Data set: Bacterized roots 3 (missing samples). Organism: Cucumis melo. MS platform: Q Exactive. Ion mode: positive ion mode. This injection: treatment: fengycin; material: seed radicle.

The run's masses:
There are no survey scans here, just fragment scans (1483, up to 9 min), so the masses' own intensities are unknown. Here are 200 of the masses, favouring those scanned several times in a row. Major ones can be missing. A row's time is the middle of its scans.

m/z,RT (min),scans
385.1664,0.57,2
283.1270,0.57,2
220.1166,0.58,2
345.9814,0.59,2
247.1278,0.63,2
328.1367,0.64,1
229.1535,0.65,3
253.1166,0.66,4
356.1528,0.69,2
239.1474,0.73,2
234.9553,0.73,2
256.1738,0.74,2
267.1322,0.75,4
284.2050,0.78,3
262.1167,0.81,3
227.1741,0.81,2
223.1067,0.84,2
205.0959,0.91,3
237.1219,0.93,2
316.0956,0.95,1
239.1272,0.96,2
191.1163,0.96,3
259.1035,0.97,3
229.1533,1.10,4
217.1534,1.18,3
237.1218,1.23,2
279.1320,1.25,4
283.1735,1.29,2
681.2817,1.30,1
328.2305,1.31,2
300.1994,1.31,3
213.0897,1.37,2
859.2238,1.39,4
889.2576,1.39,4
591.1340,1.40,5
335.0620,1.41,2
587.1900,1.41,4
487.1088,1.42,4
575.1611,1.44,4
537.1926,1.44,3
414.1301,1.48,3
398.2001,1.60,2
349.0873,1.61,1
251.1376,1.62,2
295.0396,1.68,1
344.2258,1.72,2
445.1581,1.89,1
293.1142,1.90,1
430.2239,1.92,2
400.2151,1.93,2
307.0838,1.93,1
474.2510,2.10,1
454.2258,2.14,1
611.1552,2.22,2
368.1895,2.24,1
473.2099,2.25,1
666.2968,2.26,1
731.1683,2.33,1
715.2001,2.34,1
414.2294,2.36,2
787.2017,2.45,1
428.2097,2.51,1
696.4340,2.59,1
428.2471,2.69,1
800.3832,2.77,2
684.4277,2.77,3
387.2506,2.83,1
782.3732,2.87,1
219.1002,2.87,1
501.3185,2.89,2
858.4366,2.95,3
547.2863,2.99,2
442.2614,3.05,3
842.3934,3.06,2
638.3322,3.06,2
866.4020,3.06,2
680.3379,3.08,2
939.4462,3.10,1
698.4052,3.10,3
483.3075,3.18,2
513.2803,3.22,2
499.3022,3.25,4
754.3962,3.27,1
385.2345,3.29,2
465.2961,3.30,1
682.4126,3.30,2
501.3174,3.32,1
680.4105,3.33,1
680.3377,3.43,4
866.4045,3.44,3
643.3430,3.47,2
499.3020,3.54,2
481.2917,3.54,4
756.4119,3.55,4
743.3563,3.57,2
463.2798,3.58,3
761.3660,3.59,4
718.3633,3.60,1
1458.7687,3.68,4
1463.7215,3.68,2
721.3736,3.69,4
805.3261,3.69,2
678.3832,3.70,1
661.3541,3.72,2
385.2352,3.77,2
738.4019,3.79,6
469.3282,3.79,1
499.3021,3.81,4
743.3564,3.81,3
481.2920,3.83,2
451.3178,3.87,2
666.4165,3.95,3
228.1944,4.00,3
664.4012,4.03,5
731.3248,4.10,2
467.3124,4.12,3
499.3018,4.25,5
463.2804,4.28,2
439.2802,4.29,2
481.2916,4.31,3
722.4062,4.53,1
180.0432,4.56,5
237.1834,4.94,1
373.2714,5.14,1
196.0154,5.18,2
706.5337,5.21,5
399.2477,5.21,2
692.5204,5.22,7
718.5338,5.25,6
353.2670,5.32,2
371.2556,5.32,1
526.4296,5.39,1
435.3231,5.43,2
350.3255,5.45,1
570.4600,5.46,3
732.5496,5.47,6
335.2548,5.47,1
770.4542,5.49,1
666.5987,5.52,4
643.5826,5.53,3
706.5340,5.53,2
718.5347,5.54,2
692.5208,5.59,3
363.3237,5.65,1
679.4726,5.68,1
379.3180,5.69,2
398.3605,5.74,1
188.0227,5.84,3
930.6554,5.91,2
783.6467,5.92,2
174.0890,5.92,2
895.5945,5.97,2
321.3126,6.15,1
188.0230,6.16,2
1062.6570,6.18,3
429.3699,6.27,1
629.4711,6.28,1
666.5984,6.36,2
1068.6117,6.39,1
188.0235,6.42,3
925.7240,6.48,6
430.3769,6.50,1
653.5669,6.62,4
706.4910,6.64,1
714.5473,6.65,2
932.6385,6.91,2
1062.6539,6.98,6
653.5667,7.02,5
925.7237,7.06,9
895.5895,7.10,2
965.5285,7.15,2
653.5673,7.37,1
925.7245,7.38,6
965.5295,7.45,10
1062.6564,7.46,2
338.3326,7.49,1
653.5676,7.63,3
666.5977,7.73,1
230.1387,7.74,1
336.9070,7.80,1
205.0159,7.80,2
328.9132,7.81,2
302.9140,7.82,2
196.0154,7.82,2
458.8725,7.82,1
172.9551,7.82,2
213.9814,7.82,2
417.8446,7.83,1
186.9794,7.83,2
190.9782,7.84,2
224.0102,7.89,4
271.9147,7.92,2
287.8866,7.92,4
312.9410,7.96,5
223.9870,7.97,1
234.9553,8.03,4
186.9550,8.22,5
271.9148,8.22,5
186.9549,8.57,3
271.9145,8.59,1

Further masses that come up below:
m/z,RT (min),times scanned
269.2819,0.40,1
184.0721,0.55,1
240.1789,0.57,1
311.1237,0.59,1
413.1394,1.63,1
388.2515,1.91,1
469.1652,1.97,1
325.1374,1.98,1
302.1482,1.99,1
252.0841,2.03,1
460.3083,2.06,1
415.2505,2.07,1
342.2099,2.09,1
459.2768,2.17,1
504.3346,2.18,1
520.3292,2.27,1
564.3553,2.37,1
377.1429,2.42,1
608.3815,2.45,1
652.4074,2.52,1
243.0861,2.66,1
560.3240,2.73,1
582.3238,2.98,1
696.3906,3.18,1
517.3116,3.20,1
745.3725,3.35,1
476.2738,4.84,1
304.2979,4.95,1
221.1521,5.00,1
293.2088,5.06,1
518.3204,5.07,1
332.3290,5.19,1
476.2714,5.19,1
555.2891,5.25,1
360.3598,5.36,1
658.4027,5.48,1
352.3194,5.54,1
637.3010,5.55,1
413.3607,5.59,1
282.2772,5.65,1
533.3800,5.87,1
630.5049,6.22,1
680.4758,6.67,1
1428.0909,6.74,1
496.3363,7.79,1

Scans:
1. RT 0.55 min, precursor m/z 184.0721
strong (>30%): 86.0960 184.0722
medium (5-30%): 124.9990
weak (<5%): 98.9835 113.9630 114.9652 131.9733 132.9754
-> Best structure, with high confidence: Phosphocholine, C[N+](C)(C)CCOP(=O)([O-])O (C5H15NO4P, [M]+). Confidence 0.93.
Chance of each structure for C5H14NO4P [M]+: Phosphocholine, C[N+](C)(C)CCOP(=O)([O-])O (0.93); other (0.07)
Peaks: 184.0722: C5H15NO4P+ precursor; 124.9990: C2H6O4P+ loss of C3H9N; 98.9835: H4O4P+ loss of C5H11N; 86.0960: C5H12N+ loss of H3PO4

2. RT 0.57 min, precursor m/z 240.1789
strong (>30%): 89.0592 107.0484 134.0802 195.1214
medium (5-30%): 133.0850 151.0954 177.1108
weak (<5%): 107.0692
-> Tentatively 3,6,9,12-Tetraoxatetradecan-1-ol, CCOCCOCCOCCOCCO (C10H22O5, [M+NH4]+). A better scan would help confirm this. Confidence 0.68.
Chance of each structure for C10H22O5 [M+NH4]+: 3,6,9,12-Tetraoxatetradecan-1-ol, CCOCCOCCOCCOCCO (0.68); other (0.32)
Peaks: 195.1214: C8H19O5+ loss of C2H7N; 177.1108: C8H17O4+; 151.0954: C6H15O4+ loss of C4H11NO; 107.0692: C4H11O3+; 107.0484: C7H7O+; 89.0592: C4H9O2+

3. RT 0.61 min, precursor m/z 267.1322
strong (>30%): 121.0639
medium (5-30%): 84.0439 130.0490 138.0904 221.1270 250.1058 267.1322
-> Likely gamma-glutamyltyramine, NC(CCC(=O)NCCc1ccc(O)cc1)C(=O)O (C13H18N2O4, [M+H]+). Confidence 0.72.
Chance of each structure for C13H18N2O4 [M+H]+: gamma-glutamyltyramine, NC(CCC(=O)NCCc1ccc(O)cc1)C(=O)O (0.72); NC(=O)CCC(NCCc1ccc(O)cc1)C(=O)O (0.03); other (0.25)
Peaks: 267.1322: C13H19N2O4+ precursor; 250.1058: C13H16NO4+ loss of NH3; 221.1270: C12H17N2O2+ loss of CH2O2; 138.0904: C8H12NO+; 130.0490: C5H8NO3+; 121.0639: C8H9O+; 84.0439: C4H6NO+

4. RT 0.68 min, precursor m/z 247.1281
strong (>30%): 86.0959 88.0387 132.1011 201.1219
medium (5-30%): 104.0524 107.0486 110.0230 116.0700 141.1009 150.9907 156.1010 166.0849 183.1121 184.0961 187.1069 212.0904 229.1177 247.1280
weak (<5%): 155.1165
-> [M+H]+ of C10H18N2O5. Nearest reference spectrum aspartylleucine, CC(C)CC(NC(=O)C(N)CC(=O)O)C(=O)O; the fit is partial, so an isomer is as likely.
Peaks: 247.1280: C10H19N2O5+ precursor; 229.1177: C10H17N2O4+ loss of H2O; 212.0904: C10H14NO4+ loss of H2O + NH3; 201.1219: C9H17N2O3+ loss of CH2O2; 187.1069: C8H15N2O3+ loss of C2H4O2; 184.0961: C9H14NO3+ loss of CH5NO2; 183.1121: C9H15N2O2+ loss of CH2O2 + H2O; 166.0849: C9H12NO2+; 156.1010: C8H14NO2+ loss of C2H5NO3; 155.1165: C8H15N2O+ loss of C2H4O4; 141.1009: C7H13N2O+; 132.1011: C6H14NO2+; 116.0700: C5H10NO2+; 110.0230: C5H4NO2+; 88.0387: C3H6NO2+; 86.0959: C5H12N+

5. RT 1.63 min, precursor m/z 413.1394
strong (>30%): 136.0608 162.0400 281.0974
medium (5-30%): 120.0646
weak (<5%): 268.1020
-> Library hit: N6-Threonylcarbamoyladenosine; C15H20N6O8; [M+H]+; CC(O)C(NC(=O)Nc1ncnc2c1ncn2C1OC(CO)C(O)C1O)C(=O)O.
Peaks: 281.0974: C10H13N6O4+; 162.0400: C6H4N5O+; 136.0608: C5H6N5+ protonated adenine; 120.0646: C4H10NO3+

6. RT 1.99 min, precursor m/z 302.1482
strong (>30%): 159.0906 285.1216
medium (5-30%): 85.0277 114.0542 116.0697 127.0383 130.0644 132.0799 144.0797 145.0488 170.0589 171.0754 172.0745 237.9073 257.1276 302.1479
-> Level 3: C16H19N3O3 | [M+H]+ | trp-pro or isomer | NC(Cc1c[nH]c2ccccc12)C(=O)N1CCCC1C(=O)O.
Peaks: 302.1479: C16H20N3O3+ precursor; 285.1216: C16H17N2O3+ loss of NH3; 257.1276: C15H17N2O2+ loss of CH3NO; 170.0589: C11H8NO+; 159.0906: C10H11N2+; 144.0797: C10H10N+; 132.0799: C9H10N+

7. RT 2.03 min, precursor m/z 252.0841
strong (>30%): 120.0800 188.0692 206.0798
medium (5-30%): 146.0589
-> Likely n-carboxyacetyl-d-phenylalanine, O=C(O)CC(=O)NC(Cc1ccccc1)C(=O)O (C12H13NO5, [M+H]+). Confidence 0.75.
Chance of each structure for C12H13NO5 [M+H]+: n-carboxyacetyl-d-phenylalanine, O=C(O)CC(=O)NC(Cc1ccccc1)C(=O)O (0.75); other (0.25)
Peaks: 206.0798: C11H12NO3+ loss of CH2O2; 188.0692: C11H10NO2+ loss of CH2O2 + H2O; 146.0589: C9H8NO+; 120.0800: C8H10N+ phenylalanine immonium

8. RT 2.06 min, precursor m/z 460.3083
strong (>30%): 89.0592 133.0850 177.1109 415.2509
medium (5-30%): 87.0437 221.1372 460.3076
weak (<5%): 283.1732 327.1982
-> Tentatively PEG-10EO, CCOCCOCCOCCOCCOCCOCCOCCOCCOCCO (C20H42O10, [M+NH4]+). Confidence 0.55.
Chance of each structure for C20H42O10 [M+NH4]+: PEG-10EO, CCOCCOCCOCCOCCOCCOCCOCCOCCOCCO (0.55); other (0.45)
Peaks: 460.3076: C20H46NO10+ precursor; 415.2509: C18H39O10+ loss of C2H7N; 327.1982: C14H31O8+; 283.1732: C12H27O7+; 221.1372: C10H21O5+; 177.1109: C8H17O4+; 133.0850: C6H13O3+; 89.0592: C4H9O2+; 87.0437: C4H7O2+

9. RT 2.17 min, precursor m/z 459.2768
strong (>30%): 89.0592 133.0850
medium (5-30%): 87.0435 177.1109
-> Best structure, with high confidence: decaethylene glycol, OCCOCCOCCOCCOCCOCCOCCOCCOCCOCCO (C20H42O11, [M+H]+). Confidence 0.92. Class: Organooxygen compounds.
Chance of each structure for C20H42O11 [M+H]+: decaethylene glycol, OCCOCCOCCOCCOCCOCCOCCOCCOCCOCCO (0.92); other (0.08)
Peaks: 177.1109: C8H17O4+; 133.0850: C6H13O3+; 89.0592: C4H9O2+; 87.0435: C4H7O2+

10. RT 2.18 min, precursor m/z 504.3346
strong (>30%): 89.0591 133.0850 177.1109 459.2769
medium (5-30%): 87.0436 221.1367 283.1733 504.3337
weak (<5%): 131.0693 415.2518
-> Tentatively CCOCCOCCOCCOCCOCCOCCOCCOCCOCCOCCO (C22H46O11, [M+NH4]+). Confidence 0.64. Class: Organooxygen compounds.
Chance of each structure for C22H46O11 [M+NH4]+: CCOCCOCCOCCOCCOCCOCCOCCOCCOCCOCCO (0.64); OCCOCCOCCOCCOCCCCOCCOCCOCCOCCOCCO (0.03); other (0.33)
Peaks: 504.3337: C22H50NO11+ precursor; 459.2769: C20H43O11+ loss of C2H7N; 415.2518: C18H39O10+ loss of C4H11NO; 283.1733: C12H27O7+; 221.1367: C10H21O5+; 177.1109: C8H17O4+; 133.0850: C6H13O3+; 131.0693: C6H11O3+; 89.0591: C4H9O2+; 87.0436: C4H7O2+

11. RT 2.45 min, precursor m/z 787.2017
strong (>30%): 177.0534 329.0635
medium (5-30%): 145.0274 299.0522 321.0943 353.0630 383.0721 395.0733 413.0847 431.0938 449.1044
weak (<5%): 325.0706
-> [M+H]+ of C37H38O19: COc1cc(C=CC(=O)OCC2OC(OC3C(c4c(O)cc5oc(-c6ccc(O)c(O)c6)cc(=O)c5c4O)OC(CO)C(O)C3O)C(O)C(O)C2O)ccc1O, or an isomer much like it. Confidence 0.99.
Chance of each structure for C37H38O19 [M+H]+: COc1cc(C=CC(=O)OCC2OC(OC3C(c4c(O)cc5oc(-c6ccc(O)c(O)c6)cc(=O)c5c4O)OC(CO)C(O)C3O)C(O)C(O)C2O)ccc1O (0.19); 7-O-(6-feruoylglucosyl)isoorientin, COc1cc(C=CC(=O)OCC2OC(Oc3cc4oc(-c5ccc(O)c(O)c5)cc(=O)c4c(O)c3C3OC(CO)C(O)C(O)C3O)C(O)C(O)C2O)ccc1O (0.08); other (0.73)
Peaks: 449.1044: C21H21O11+; 431.0938: C21H19O10+; 413.0847: C21H17O9+; 395.0733: C21H15O8+; 383.0721: C20H15O8+; 353.0630: C19H13O7+; 329.0635: C17H13O7+; 321.0943: C16H17O7+; 299.0522: C16H11O6+; 177.0534: C10H9O3+; 145.0274: C9H5O2+

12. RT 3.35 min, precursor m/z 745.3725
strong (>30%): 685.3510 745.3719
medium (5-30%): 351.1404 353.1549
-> [M+Na]+ of C38H58O13; a weak lead is CC(=O)OC(C)(C)C=CC(=O)C(C)(O)C1C(O)CC2(C)C3CC=C4C(CC(OC5OC(CO)C(O)C(O)C5O)C(O)C4(C)C)C3(C)C(=O)CC12C or something close to it. Confidence 0.51.
Chance of each structure for C38H58O13 [M+Na]+: CC(=O)OC(C)(C)C=CC(=O)C(C)(O)C1C(O)CC2(C)C3CC=C4C(CC(OC5OC(CO)C(O)C(O)C5O)C(O)C4(C)C)C3(C)C(=O)CC12C (0.37); CC(=O)OC(C)(C)C=CC(=O)C(C)(O)C1C(O)CC2(C)C3CC=C4C(CC(O)C(OC5OC(CO)C(O)C(O)C5O)C4(C)C)C3(C)C(=O)CC12C (in silico) (0.04); other (0.59)
Peaks: 745.3719: C38H58NaO13+ precursor; 685.3510: C36H54NaO11+ loss of C2H4O2; 353.1549: C16H26NaO7+

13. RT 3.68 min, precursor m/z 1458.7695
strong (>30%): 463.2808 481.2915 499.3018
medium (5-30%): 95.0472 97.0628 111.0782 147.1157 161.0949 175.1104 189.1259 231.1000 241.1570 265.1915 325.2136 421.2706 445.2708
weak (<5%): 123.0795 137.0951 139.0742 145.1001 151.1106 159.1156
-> [2M+NH4]+ of C38H56O13; a weak lead is Cucurbitacin B 2-O-beta-D-glucoside, CC(=O)OC(C)(C)C=CC(=O)C(C)(O)C1C(O)CC2(C)C3CC=C4C(CC(OC5OC(CO)C(O)C(O)C5O)C(=O)C4(C)C)C3(C)C(=O)CC12C or something close to it. Another ion of the same compound would help confirm this. Confidence 0.67.
Peaks: 499.3018: C30H43O6+; 481.2915: C30H41O5+; 463.2808: C30H39O4+; 445.2708: C30H37O3+; 421.2706: C28H37O3+; 325.2136: C22H29O2+; 241.1570: C17H21O+; 231.1000: C14H15O3+; 189.1259: C13H17O+; 175.1104: C12H15O+; 161.0949: C11H13O+; 159.1156: C12H15+; 151.1106: C10H15O+; 147.1157: C11H15+; 145.1001: C11H13+; 139.0742: C8H11O2+; 137.0951: C9H13O+; 123.0795: C8H11O+

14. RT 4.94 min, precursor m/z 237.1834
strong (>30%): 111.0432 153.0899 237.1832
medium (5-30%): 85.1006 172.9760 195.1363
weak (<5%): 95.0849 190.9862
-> Likely CCCCCCc1c(O)cc(CCC)cc1O (C15H24O2, [M+H]+). Confidence 0.90.
Chance of each structure for C15H24O2 [M+H]+: CCCCCCc1c(O)cc(CCC)cc1O (0.90); other (0.10)
Peaks: 237.1832: C15H25O2+ precursor; 195.1363: C12H19O2+ loss of C3H6; 153.0899: C9H13O2+ loss of C6H12; 111.0432: C6H7O2+; 95.0849: C7H11+; 85.1006: C6H13+

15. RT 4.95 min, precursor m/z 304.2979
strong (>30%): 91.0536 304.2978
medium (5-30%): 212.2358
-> [M]+ of C21H38N: Benzododecinium, CCCCCCCCCCCC[N+](C)(C)Cc1ccccc1, or an isomer much like it. Confidence 0.97.
Peaks: 304.2978: C21H38N+ precursor; 212.2358: C14H30N+ loss of C7H8; 91.0536: C7H7+

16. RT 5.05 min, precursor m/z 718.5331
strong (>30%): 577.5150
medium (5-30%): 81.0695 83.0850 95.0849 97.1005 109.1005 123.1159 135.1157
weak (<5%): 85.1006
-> PE 34:1, C39H76NO8P, [M+H]+; phosphatidylethanolamine by its class-specific fragments.
Peaks: 577.5150: C37H69O4+; 135.1157: C10H15+; 123.1159: C9H15+; 109.1005: C8H13+; 97.1005: C7H13+; 95.0849: C7H11+; 85.1006: C6H13+; 83.0850: C6H11+; 81.0695: C6H9+

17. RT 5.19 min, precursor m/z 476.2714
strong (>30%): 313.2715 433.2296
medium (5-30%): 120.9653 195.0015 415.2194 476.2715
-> LPE 16:0, C21H44NO7P, [M+Na]+ (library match).
Peaks: 476.2715: C21H44NNaO7P+ precursor; 433.2296: C19H39NaO7P+ loss of C2H5N; 415.2194: C19H37NaO6P+ loss of C2H7NO; 313.2715: C19H37O3+; 195.0015: C3H9NaO6P+

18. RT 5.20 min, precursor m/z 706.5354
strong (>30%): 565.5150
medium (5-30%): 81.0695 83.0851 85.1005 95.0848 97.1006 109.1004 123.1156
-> phosphatidylethanolamine; PE 33:0; C38H76NO8P; [M+H]+.
Peaks: 565.5150: C36H69O4+; 123.1156: C9H15+; 109.1004: C8H13+; 97.1006: C7H13+; 95.0848: C7H11+; 85.1005: C6H13+; 83.0851: C6H11+; 81.0695: C6H9+

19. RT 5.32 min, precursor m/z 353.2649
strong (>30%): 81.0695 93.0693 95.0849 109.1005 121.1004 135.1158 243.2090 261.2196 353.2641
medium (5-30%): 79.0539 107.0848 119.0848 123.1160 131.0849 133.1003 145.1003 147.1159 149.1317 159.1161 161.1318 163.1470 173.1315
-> A weak lead: MG 18:3, C21H36O4, [M+H]+. Confidence 0.57.
Peaks: 353.2641: C21H37O4+ precursor; 261.2196: C18H29O+ loss of C3H8O3; 243.2090: C18H27+; 173.1315: C13H17+; 163.1470: C12H19+; 161.1318: C12H17+; 159.1161: C12H15+; 149.1317: C11H17+; 147.1159: C11H15+; 145.1003: C11H13+; 135.1158: C10H15+; 133.1003: C10H13+; 131.0849: C10H11+; 123.1160: C9H15+; 121.1004: C9H13+; 119.0848: C9H11+; 109.1005: C8H13+; 107.0848: C8H11+; 95.0849: C7H11+; 93.0693: C7H9+; 81.0695: C6H9+; 79.0539: C6H7+

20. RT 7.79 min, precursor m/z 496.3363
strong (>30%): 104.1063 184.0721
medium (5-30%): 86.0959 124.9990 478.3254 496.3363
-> Level 3: LPC 16:0 | C24H50NO7P | [M+H]+. Branching and the place of the chain on the backbone are not determined.
Peaks: 496.3363: C24H51NO7P+ precursor; 478.3254: C24H49NO6P+ loss of H2O; 184.0721: C5H15NO4P+; 124.9990: C2H6O4P+; 104.1063: C5H14NO+; 86.0959: C5H12N+

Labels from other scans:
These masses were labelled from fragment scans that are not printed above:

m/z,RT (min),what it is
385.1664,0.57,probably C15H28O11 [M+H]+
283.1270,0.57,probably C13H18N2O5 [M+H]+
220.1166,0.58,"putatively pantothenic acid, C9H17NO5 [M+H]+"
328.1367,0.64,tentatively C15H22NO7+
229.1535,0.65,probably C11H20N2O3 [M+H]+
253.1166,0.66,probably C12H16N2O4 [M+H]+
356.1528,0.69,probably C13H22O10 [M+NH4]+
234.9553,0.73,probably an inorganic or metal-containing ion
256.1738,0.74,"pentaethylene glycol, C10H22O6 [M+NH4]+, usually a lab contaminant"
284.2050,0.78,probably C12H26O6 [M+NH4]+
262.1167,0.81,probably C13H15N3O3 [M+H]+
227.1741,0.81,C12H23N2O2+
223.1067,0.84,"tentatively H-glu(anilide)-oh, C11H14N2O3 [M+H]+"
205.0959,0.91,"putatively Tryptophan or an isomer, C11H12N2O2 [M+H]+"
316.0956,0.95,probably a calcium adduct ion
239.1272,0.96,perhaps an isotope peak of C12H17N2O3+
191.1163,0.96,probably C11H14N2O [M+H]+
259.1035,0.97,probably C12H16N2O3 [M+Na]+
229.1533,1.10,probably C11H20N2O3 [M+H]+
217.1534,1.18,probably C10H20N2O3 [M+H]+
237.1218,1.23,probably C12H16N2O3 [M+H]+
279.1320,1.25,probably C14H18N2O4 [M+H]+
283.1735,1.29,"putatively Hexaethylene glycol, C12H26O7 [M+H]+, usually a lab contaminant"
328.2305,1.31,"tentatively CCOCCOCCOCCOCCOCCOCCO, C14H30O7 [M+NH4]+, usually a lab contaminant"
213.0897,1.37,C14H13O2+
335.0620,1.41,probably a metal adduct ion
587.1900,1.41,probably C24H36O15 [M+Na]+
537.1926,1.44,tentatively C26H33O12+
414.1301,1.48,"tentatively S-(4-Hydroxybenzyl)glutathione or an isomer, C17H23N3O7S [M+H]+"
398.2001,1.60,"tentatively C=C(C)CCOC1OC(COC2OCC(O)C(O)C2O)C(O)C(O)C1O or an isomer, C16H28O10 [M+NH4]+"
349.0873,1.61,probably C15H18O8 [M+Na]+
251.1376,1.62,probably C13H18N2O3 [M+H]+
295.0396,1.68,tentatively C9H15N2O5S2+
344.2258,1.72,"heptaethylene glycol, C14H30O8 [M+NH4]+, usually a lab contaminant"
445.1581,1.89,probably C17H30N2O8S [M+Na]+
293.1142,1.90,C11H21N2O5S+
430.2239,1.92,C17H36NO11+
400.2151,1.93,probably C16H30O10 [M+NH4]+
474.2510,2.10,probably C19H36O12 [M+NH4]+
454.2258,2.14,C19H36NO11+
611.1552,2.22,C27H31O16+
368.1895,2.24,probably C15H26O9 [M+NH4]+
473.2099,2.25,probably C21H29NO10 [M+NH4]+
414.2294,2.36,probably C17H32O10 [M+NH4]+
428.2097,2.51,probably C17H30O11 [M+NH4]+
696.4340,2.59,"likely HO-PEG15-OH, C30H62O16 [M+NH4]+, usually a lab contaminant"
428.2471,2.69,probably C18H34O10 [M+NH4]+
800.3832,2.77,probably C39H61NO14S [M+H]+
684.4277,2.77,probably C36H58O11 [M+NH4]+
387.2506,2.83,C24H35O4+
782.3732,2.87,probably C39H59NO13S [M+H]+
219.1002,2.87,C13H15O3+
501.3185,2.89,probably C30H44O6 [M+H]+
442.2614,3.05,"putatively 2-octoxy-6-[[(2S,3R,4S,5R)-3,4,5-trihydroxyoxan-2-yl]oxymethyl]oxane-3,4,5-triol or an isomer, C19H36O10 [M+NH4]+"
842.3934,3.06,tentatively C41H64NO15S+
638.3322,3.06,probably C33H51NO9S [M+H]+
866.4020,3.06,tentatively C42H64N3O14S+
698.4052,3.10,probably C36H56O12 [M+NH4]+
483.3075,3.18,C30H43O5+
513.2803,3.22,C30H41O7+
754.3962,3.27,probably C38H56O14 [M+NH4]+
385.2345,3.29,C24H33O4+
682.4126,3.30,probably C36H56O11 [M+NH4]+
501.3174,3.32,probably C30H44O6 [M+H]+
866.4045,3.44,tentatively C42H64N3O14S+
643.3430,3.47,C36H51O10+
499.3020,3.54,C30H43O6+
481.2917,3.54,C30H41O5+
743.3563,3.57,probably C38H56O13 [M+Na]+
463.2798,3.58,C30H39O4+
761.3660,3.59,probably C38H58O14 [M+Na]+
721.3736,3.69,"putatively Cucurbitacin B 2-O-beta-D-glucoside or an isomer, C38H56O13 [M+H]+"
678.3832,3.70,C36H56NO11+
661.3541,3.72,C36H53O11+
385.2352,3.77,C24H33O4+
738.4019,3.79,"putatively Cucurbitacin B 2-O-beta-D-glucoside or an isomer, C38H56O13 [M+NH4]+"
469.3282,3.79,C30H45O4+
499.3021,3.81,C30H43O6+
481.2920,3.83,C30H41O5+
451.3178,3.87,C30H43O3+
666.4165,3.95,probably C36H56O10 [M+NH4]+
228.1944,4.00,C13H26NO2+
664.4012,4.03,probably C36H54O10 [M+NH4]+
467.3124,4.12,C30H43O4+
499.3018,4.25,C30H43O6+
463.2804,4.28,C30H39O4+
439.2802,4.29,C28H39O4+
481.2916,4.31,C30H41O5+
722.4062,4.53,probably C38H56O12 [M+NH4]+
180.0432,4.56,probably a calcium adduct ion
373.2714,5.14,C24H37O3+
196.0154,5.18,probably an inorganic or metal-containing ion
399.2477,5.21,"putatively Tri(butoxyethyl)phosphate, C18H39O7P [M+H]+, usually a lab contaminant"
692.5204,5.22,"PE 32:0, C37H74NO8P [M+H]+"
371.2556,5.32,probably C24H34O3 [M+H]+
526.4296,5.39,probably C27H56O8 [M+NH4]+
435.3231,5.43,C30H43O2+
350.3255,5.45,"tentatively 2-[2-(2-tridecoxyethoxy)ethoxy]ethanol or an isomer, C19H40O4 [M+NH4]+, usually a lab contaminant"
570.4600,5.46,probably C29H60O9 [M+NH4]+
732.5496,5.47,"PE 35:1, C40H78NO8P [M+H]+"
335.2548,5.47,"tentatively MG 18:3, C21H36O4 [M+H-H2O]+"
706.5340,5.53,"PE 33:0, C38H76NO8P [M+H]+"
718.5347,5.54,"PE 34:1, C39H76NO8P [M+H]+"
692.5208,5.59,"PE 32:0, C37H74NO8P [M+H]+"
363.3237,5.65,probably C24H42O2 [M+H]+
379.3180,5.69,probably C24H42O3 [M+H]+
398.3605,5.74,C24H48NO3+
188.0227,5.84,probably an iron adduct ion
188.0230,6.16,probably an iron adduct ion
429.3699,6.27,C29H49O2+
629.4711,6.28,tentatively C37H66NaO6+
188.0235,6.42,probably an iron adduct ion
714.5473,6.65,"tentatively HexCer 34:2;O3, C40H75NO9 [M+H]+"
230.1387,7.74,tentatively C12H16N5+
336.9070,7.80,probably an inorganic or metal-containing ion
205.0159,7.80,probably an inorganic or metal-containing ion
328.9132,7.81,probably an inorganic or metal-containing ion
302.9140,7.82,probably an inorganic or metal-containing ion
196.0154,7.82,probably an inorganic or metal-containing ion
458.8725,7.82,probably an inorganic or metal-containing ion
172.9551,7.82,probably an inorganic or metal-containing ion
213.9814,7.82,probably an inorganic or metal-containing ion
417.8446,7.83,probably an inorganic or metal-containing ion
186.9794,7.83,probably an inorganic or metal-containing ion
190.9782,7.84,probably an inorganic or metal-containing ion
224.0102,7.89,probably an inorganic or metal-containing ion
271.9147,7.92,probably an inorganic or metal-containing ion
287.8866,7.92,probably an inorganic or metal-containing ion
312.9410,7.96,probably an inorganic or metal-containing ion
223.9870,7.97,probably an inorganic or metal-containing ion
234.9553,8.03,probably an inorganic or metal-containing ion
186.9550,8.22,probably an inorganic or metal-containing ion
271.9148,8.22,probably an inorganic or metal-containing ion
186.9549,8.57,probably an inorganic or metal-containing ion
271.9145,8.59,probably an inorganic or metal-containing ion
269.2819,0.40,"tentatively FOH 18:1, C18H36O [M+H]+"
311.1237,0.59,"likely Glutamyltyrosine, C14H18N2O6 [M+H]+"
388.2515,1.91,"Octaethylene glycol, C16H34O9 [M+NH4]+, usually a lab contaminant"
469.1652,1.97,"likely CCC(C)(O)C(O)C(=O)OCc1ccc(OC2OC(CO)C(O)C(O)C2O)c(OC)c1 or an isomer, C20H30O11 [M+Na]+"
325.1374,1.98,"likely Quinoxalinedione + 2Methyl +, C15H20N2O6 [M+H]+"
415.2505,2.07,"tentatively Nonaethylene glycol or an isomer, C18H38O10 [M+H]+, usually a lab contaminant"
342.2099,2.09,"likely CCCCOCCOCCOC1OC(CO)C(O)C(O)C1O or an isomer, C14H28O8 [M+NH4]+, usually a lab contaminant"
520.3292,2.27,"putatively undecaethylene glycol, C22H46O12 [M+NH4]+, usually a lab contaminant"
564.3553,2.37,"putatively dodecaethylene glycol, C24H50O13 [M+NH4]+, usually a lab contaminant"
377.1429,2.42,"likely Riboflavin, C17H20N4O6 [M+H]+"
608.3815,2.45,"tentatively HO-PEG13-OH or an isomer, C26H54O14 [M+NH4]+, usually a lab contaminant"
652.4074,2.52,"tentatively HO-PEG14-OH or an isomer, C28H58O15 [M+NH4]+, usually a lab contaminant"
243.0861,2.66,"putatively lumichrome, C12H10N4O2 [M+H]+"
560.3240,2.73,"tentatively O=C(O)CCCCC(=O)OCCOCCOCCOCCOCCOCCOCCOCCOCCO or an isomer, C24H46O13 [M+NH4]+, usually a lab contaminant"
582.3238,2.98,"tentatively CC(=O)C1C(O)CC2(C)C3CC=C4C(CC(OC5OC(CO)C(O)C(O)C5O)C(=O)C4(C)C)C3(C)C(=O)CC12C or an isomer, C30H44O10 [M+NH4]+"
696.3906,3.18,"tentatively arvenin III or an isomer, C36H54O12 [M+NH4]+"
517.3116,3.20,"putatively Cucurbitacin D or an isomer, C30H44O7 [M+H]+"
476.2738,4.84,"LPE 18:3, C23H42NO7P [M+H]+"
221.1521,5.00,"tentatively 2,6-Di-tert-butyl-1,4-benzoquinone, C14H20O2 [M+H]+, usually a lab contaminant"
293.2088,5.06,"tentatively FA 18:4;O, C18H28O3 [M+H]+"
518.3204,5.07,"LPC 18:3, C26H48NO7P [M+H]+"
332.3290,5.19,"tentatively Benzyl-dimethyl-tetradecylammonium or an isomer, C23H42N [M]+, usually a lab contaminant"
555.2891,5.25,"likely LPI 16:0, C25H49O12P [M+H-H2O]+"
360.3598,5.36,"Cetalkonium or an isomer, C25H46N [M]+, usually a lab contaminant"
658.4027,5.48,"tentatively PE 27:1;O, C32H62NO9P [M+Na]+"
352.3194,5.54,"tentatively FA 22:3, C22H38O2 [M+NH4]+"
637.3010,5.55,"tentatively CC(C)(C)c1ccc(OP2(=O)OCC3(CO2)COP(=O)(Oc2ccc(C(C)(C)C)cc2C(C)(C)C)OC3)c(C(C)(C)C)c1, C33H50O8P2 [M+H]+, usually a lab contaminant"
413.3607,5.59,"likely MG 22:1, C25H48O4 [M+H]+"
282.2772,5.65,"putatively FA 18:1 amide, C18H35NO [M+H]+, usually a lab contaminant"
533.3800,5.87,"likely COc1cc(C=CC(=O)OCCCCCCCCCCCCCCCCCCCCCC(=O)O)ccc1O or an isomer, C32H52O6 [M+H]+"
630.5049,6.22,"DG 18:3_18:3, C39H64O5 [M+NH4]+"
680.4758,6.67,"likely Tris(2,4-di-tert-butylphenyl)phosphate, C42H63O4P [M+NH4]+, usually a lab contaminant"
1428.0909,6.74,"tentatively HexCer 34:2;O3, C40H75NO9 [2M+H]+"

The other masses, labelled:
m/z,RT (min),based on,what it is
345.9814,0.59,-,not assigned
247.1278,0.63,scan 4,"tentatively aspartylleucine or an isomer, C10H18N2O5 [M+H]+"
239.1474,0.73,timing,"probably [M+H]+ of the molecule that gives 256.1738 (pentaethylene glycol), usually a lab contaminant"
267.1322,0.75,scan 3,"likely gamma-glutamyltyramine, C13H18N2O4 [M+H]+"
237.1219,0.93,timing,probably [M+H]+ of the molecule that gives 259.1035 (C12H16N2O3)
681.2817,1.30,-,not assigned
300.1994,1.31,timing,"probably [M+NH4]+ of the molecule that gives 283.1735 (putatively Hexaethylene glycol), usually a lab contaminant"
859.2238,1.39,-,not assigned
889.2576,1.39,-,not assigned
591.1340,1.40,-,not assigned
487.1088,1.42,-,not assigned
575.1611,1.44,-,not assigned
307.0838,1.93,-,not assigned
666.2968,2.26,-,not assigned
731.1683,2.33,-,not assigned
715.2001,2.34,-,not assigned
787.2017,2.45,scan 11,"COc1cc(C=CC(=O)OCC2OC(OC3C(c4c(O)cc5oc(-c6ccc(O)c(O)c6)cc(=O)c5c4O)OC(CO)C(O)C3O)C(O)C(O)C2O)ccc1O or an isomer, C37H38O19 [M+H]+"
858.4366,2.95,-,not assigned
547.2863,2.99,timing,probably [M+H-H2O]+ of the molecule that gives 582.3238 (C30H44O10)
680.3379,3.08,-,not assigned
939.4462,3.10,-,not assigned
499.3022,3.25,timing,probably [M+H-H2O]+ of the molecule that gives 517.3116 (putatively Cucurbitacin D or an isomer)
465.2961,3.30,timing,probably [M+H-2H2O]+ of the molecule that gives 501.3174 (C30H44O6)
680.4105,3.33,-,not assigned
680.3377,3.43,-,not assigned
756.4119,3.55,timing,probably [M+NH4]+ of the molecule that gives 761.3660 (C38H58O14)
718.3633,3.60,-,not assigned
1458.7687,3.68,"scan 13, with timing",probably [2M+NH4]+ of the molecule that gives 721.3736 (putatively Cucurbitacin B 2-O-beta-D-glucoside or an isomer)
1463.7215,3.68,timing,probably [2M+Na]+ of the molecule that gives 721.3736 (putatively Cucurbitacin B 2-O-beta-D-glucoside or an isomer)
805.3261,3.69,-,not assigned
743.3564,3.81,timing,probably [M+Na]+ of the molecule that gives 738.4019 (putatively Cucurbitacin B 2-O-beta-D-glucoside or an isomer)
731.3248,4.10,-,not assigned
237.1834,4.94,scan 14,"likely CCCCCCc1c(O)cc(CCC)cc1O, C15H24O2 [M+H]+"
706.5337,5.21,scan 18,"PE 33:0, C38H76NO8P [M+H]+"
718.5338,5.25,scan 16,"PE 34:1, C39H76NO8P [M+H]+"
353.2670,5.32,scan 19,"tentatively MG 18:3, C21H36O4 [M+H]+"
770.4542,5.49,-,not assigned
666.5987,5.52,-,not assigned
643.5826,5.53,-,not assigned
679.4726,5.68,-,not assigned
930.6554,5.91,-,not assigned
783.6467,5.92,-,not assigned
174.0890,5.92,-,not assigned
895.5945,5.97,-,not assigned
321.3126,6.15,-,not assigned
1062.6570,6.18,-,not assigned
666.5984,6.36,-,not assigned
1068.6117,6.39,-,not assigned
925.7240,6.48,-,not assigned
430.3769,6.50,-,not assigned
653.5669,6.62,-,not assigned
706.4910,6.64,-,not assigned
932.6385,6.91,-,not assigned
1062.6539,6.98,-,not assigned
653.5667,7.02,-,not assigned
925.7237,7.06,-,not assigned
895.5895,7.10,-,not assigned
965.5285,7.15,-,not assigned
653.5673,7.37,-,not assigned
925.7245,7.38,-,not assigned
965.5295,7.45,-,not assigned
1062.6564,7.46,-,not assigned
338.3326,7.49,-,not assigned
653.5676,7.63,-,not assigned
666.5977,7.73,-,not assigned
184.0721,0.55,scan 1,"Phosphocholine, C5H15NO4P [M]+"
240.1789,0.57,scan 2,"tentatively 3,6,9,12-Tetraoxatetradecan-1-ol, C10H22O5 [M+NH4]+, usually a lab contaminant"
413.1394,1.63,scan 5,"putatively N6-Threonylcarbamoyladenosine, C15H20N6O8 [M+H]+"
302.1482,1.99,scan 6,"tentatively trp-pro or an isomer, C16H19N3O3 [M+H]+"
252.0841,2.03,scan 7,"likely n-carboxyacetyl-d-phenylalanine, C12H13NO5 [M+H]+"
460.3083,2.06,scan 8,"tentatively PEG-10EO, C20H42O10 [M+NH4]+, usually a lab contaminant"
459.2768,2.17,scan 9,"decaethylene glycol, C20H42O11 [M+H]+, usually a lab contaminant"
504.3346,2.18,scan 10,"tentatively CCOCCOCCOCCOCCOCCOCCOCCOCCOCCOCCO, C22H46O11 [M+NH4]+, usually a lab contaminant"
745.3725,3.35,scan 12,"tentatively CC(=O)OC(C)(C)C=CC(=O)C(C)(O)C1C(O)CC2(C)C3CC=C4C(CC(OC5OC(CO)C(O)C(O)C5O)C(O)C4(C)C)C3(C)C(=O)CC12C or an isomer, C38H58O13 [M+Na]+"
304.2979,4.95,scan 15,"Benzododecinium or an isomer, C21H38N [M]+, usually a lab contaminant"
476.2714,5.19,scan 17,"putatively LPE 16:0, C21H44NO7P [M+Na]+"
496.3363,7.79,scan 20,"LPC 16:0, C24H50NO7P [M+H]+"

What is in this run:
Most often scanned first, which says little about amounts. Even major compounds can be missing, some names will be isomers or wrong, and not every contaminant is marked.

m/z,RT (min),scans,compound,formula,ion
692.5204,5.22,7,PE 32:0,C37H74NO8P,[M+H]+
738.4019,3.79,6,putatively Cucurbitacin B 2-O-beta-D-glucoside or an isomer,C38H56O13,[M+NH4]+
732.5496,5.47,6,PE 35:1,C40H78NO8P,[M+H]+
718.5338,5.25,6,PE 34:1,C39H76NO8P,[M+H]+
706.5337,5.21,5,PE 33:0,C38H76NO8P,[M+H]+
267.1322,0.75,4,likely gamma-glutamyltyramine,C13H18N2O4,[M+H]+
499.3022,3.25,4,putatively Cucurbitacin D or an isomer,C30H44O7,probably [M+H-H2O]+
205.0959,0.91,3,putatively Tryptophan or an isomer,C11H12N2O2,[M+H]+
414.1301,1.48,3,tentatively S-(4-Hydroxybenzyl)glutathione or an isomer,C17H23N3O7S,[M+H]+
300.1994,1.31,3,"putatively Hexaethylene glycol, usually a lab contaminant",C12H26O7,probably [M+NH4]+
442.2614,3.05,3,"putatively 2-octoxy-6-[[(2S,3R,4S,5R)-3,4,5-trihydroxyoxan-2-yl]oxymethyl]oxane-3,4,5-triol or an isomer",C19H36O10,[M+NH4]+
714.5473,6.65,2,tentatively HexCer 34:2;O3,C40H75NO9,[M+H]+
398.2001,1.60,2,tentatively C=C(C)CCOC1OC(COC2OCC(O)C(O)C2O)C(O)C(O)C1O or an isomer,C16H28O10,[M+NH4]+
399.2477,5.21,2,"putatively Tri(butoxyethyl)phosphate, usually a lab contaminant",C18H39O7P,[M+H]+
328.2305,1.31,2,"tentatively CCOCCOCCOCCOCCOCCOCCO, usually a lab contaminant",C14H30O7,[M+NH4]+
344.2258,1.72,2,"heptaethylene glycol, usually a lab contaminant",C14H30O8,[M+NH4]+
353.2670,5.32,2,tentatively MG 18:3,C21H36O4,[M+H]+
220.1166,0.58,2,putatively pantothenic acid,C9H17NO5,[M+H]+
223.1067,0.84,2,tentatively H-glu(anilide)-oh,C11H14N2O3,[M+H]+
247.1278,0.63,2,tentatively aspartylleucine or an isomer,C10H18N2O5,[M+H]+
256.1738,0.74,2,"pentaethylene glycol, usually a lab contaminant",C10H22O6,[M+NH4]+
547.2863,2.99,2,tentatively CC(=O)C1C(O)CC2(C)C3CC=C4C(CC(OC5OC(CO)C(O)C(O)C5O)C(=O)C4(C)C)C3(C)C(=O)CC12C or an isomer,C30H44O10,probably [M+H-H2O]+
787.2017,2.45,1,COc1cc(C=CC(=O)OCC2OC(OC3C(c4c(O)cc5oc(-c6ccc(O)c(O)c6)cc(=O)c5c4O)OC(CO)C(O)C3O)C(O)C(O)C2O)ccc1O or an isomer,C37H38O19,[M+H]+
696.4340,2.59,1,"likely HO-PEG15-OH, usually a lab contaminant",C30H62O16,[M+NH4]+
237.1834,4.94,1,likely CCCCCCc1c(O)cc(CCC)cc1O,C15H24O2,[M+H]+
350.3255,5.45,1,"tentatively 2-[2-(2-tridecoxyethoxy)ethoxy]ethanol or an isomer, usually a lab contaminant",C19H40O4,[M+NH4]+
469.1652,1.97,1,likely CCC(C)(O)C(O)C(=O)OCc1ccc(OC2OC(CO)C(O)C(O)C2O)c(OC)c1 or an isomer,C20H30O11,[M+Na]+
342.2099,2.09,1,"likely CCCCOCCOCCOC1OC(CO)C(O)C(O)C1O or an isomer, usually a lab contaminant",C14H28O8,[M+NH4]+
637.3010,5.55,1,"tentatively CC(C)(C)c1ccc(OP2(=O)OCC3(CO2)COP(=O)(Oc2ccc(C(C)(C)C)cc2C(C)(C)C)OC3)c(C(C)(C)C)c1, usually a lab contaminant",C33H50O8P2,[M+H]+
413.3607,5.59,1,likely MG 22:1,C25H48O4,[M+H]+
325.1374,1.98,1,likely Quinoxalinedione + 2Methyl +,C15H20N2O6,[M+H]+
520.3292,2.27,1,"putatively undecaethylene glycol, usually a lab contaminant",C22H46O12,[M+NH4]+
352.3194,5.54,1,tentatively FA 22:3,C22H38O2,[M+NH4]+
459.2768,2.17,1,"decaethylene glycol, usually a lab contaminant",C20H42O11,[M+H]+
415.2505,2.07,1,"tentatively Nonaethylene glycol or an isomer, usually a lab contaminant",C18H38O10,[M+H]+
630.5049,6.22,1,DG 18:3_18:3,C39H64O5,[M+NH4]+
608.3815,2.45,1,"tentatively HO-PEG13-OH or an isomer, usually a lab contaminant",C26H54O14,[M+NH4]+
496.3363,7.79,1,LPC 16:0,C24H50NO7P,[M+H]+
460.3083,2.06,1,"tentatively PEG-10EO, usually a lab contaminant",C20H42O10,[M+NH4]+
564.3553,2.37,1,"putatively dodecaethylene glycol, usually a lab contaminant",C24H50O13,[M+NH4]+
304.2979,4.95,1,"Benzododecinium or an isomer, usually a lab contaminant",C21H38N,[M]+
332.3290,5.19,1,"tentatively Benzyl-dimethyl-tetradecylammonium or an isomer, usually a lab contaminant",C23H42N,[M]+
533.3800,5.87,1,likely COc1cc(C=CC(=O)OCCCCCCCCCCCCCCCCCCCCCC(=O)O)ccc1O or an isomer,C32H52O6,[M+H]+
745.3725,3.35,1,tentatively CC(=O)OC(C)(C)C=CC(=O)C(C)(O)C1C(O)CC2(C)C3CC=C4C(CC(OC5OC(CO)C(O)C(O)C5O)C(O)C4(C)C)C3(C)C(=O)CC12C or an isomer,C38H58O13,[M+Na]+
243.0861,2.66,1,putatively lumichrome,C12H10N4O2,[M+H]+
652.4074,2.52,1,"tentatively HO-PEG14-OH or an isomer, usually a lab contaminant",C28H58O15,[M+NH4]+
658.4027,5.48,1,tentatively PE 27:1;O,C32H62NO9P,[M+Na]+
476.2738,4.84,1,LPE 18:3,C23H42NO7P,[M+H]+
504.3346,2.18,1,"tentatively CCOCCOCCOCCOCCOCCOCCOCCOCCOCCOCCO, usually a lab contaminant",C22H46O11,[M+NH4]+
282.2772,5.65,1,"putatively FA 18:1 amide, usually a lab contaminant",C18H35NO,[M+H]+
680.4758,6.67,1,"likely Tris(2,4-di-tert-butylphenyl)phosphate, usually a lab contaminant",C42H63O4P,[M+NH4]+
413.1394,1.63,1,putatively N6-Threonylcarbamoyladenosine,C15H20N6O8,[M+H]+
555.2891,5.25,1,likely LPI 16:0,C25H49O12P,[M+H-H2O]+
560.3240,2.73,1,"tentatively O=C(O)CCCCC(=O)OCCOCCOCCOCCOCCOCCOCCOCCOCCO or an isomer, usually a lab contaminant",C24H46O13,[M+NH4]+
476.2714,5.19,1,putatively LPE 16:0,C21H44NO7P,[M+Na]+
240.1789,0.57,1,"tentatively 3,6,9,12-Tetraoxatetradecan-1-ol, usually a lab contaminant",C10H22O5,[M+NH4]+
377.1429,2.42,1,likely Riboflavin,C17H20N4O6,[M+H]+
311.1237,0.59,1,likely Glutamyltyrosine,C14H18N2O6,[M+H]+
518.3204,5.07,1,LPC 18:3,C26H48NO7P,[M+H]+
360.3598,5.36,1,"Cetalkonium or an isomer, usually a lab contaminant",C25H46N,[M]+
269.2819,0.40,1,tentatively FOH 18:1,C18H36O,[M+H]+
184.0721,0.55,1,Phosphocholine,C5H15NO4P,[M]+
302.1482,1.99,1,tentatively trp-pro or an isomer,C16H19N3O3,[M+H]+
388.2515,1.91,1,"Octaethylene glycol, usually a lab contaminant",C16H34O9,[M+NH4]+
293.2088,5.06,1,tentatively FA 18:4;O,C18H28O3,[M+H]+
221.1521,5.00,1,"tentatively 2,6-Di-tert-butyl-1,4-benzoquinone, usually a lab contaminant",C14H20O2,[M+H]+
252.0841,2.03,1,likely n-carboxyacetyl-d-phenylalanine,C12H13NO5,[M+H]+
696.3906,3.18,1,tentatively arvenin III or an isomer,C36H54O12,[M+NH4]+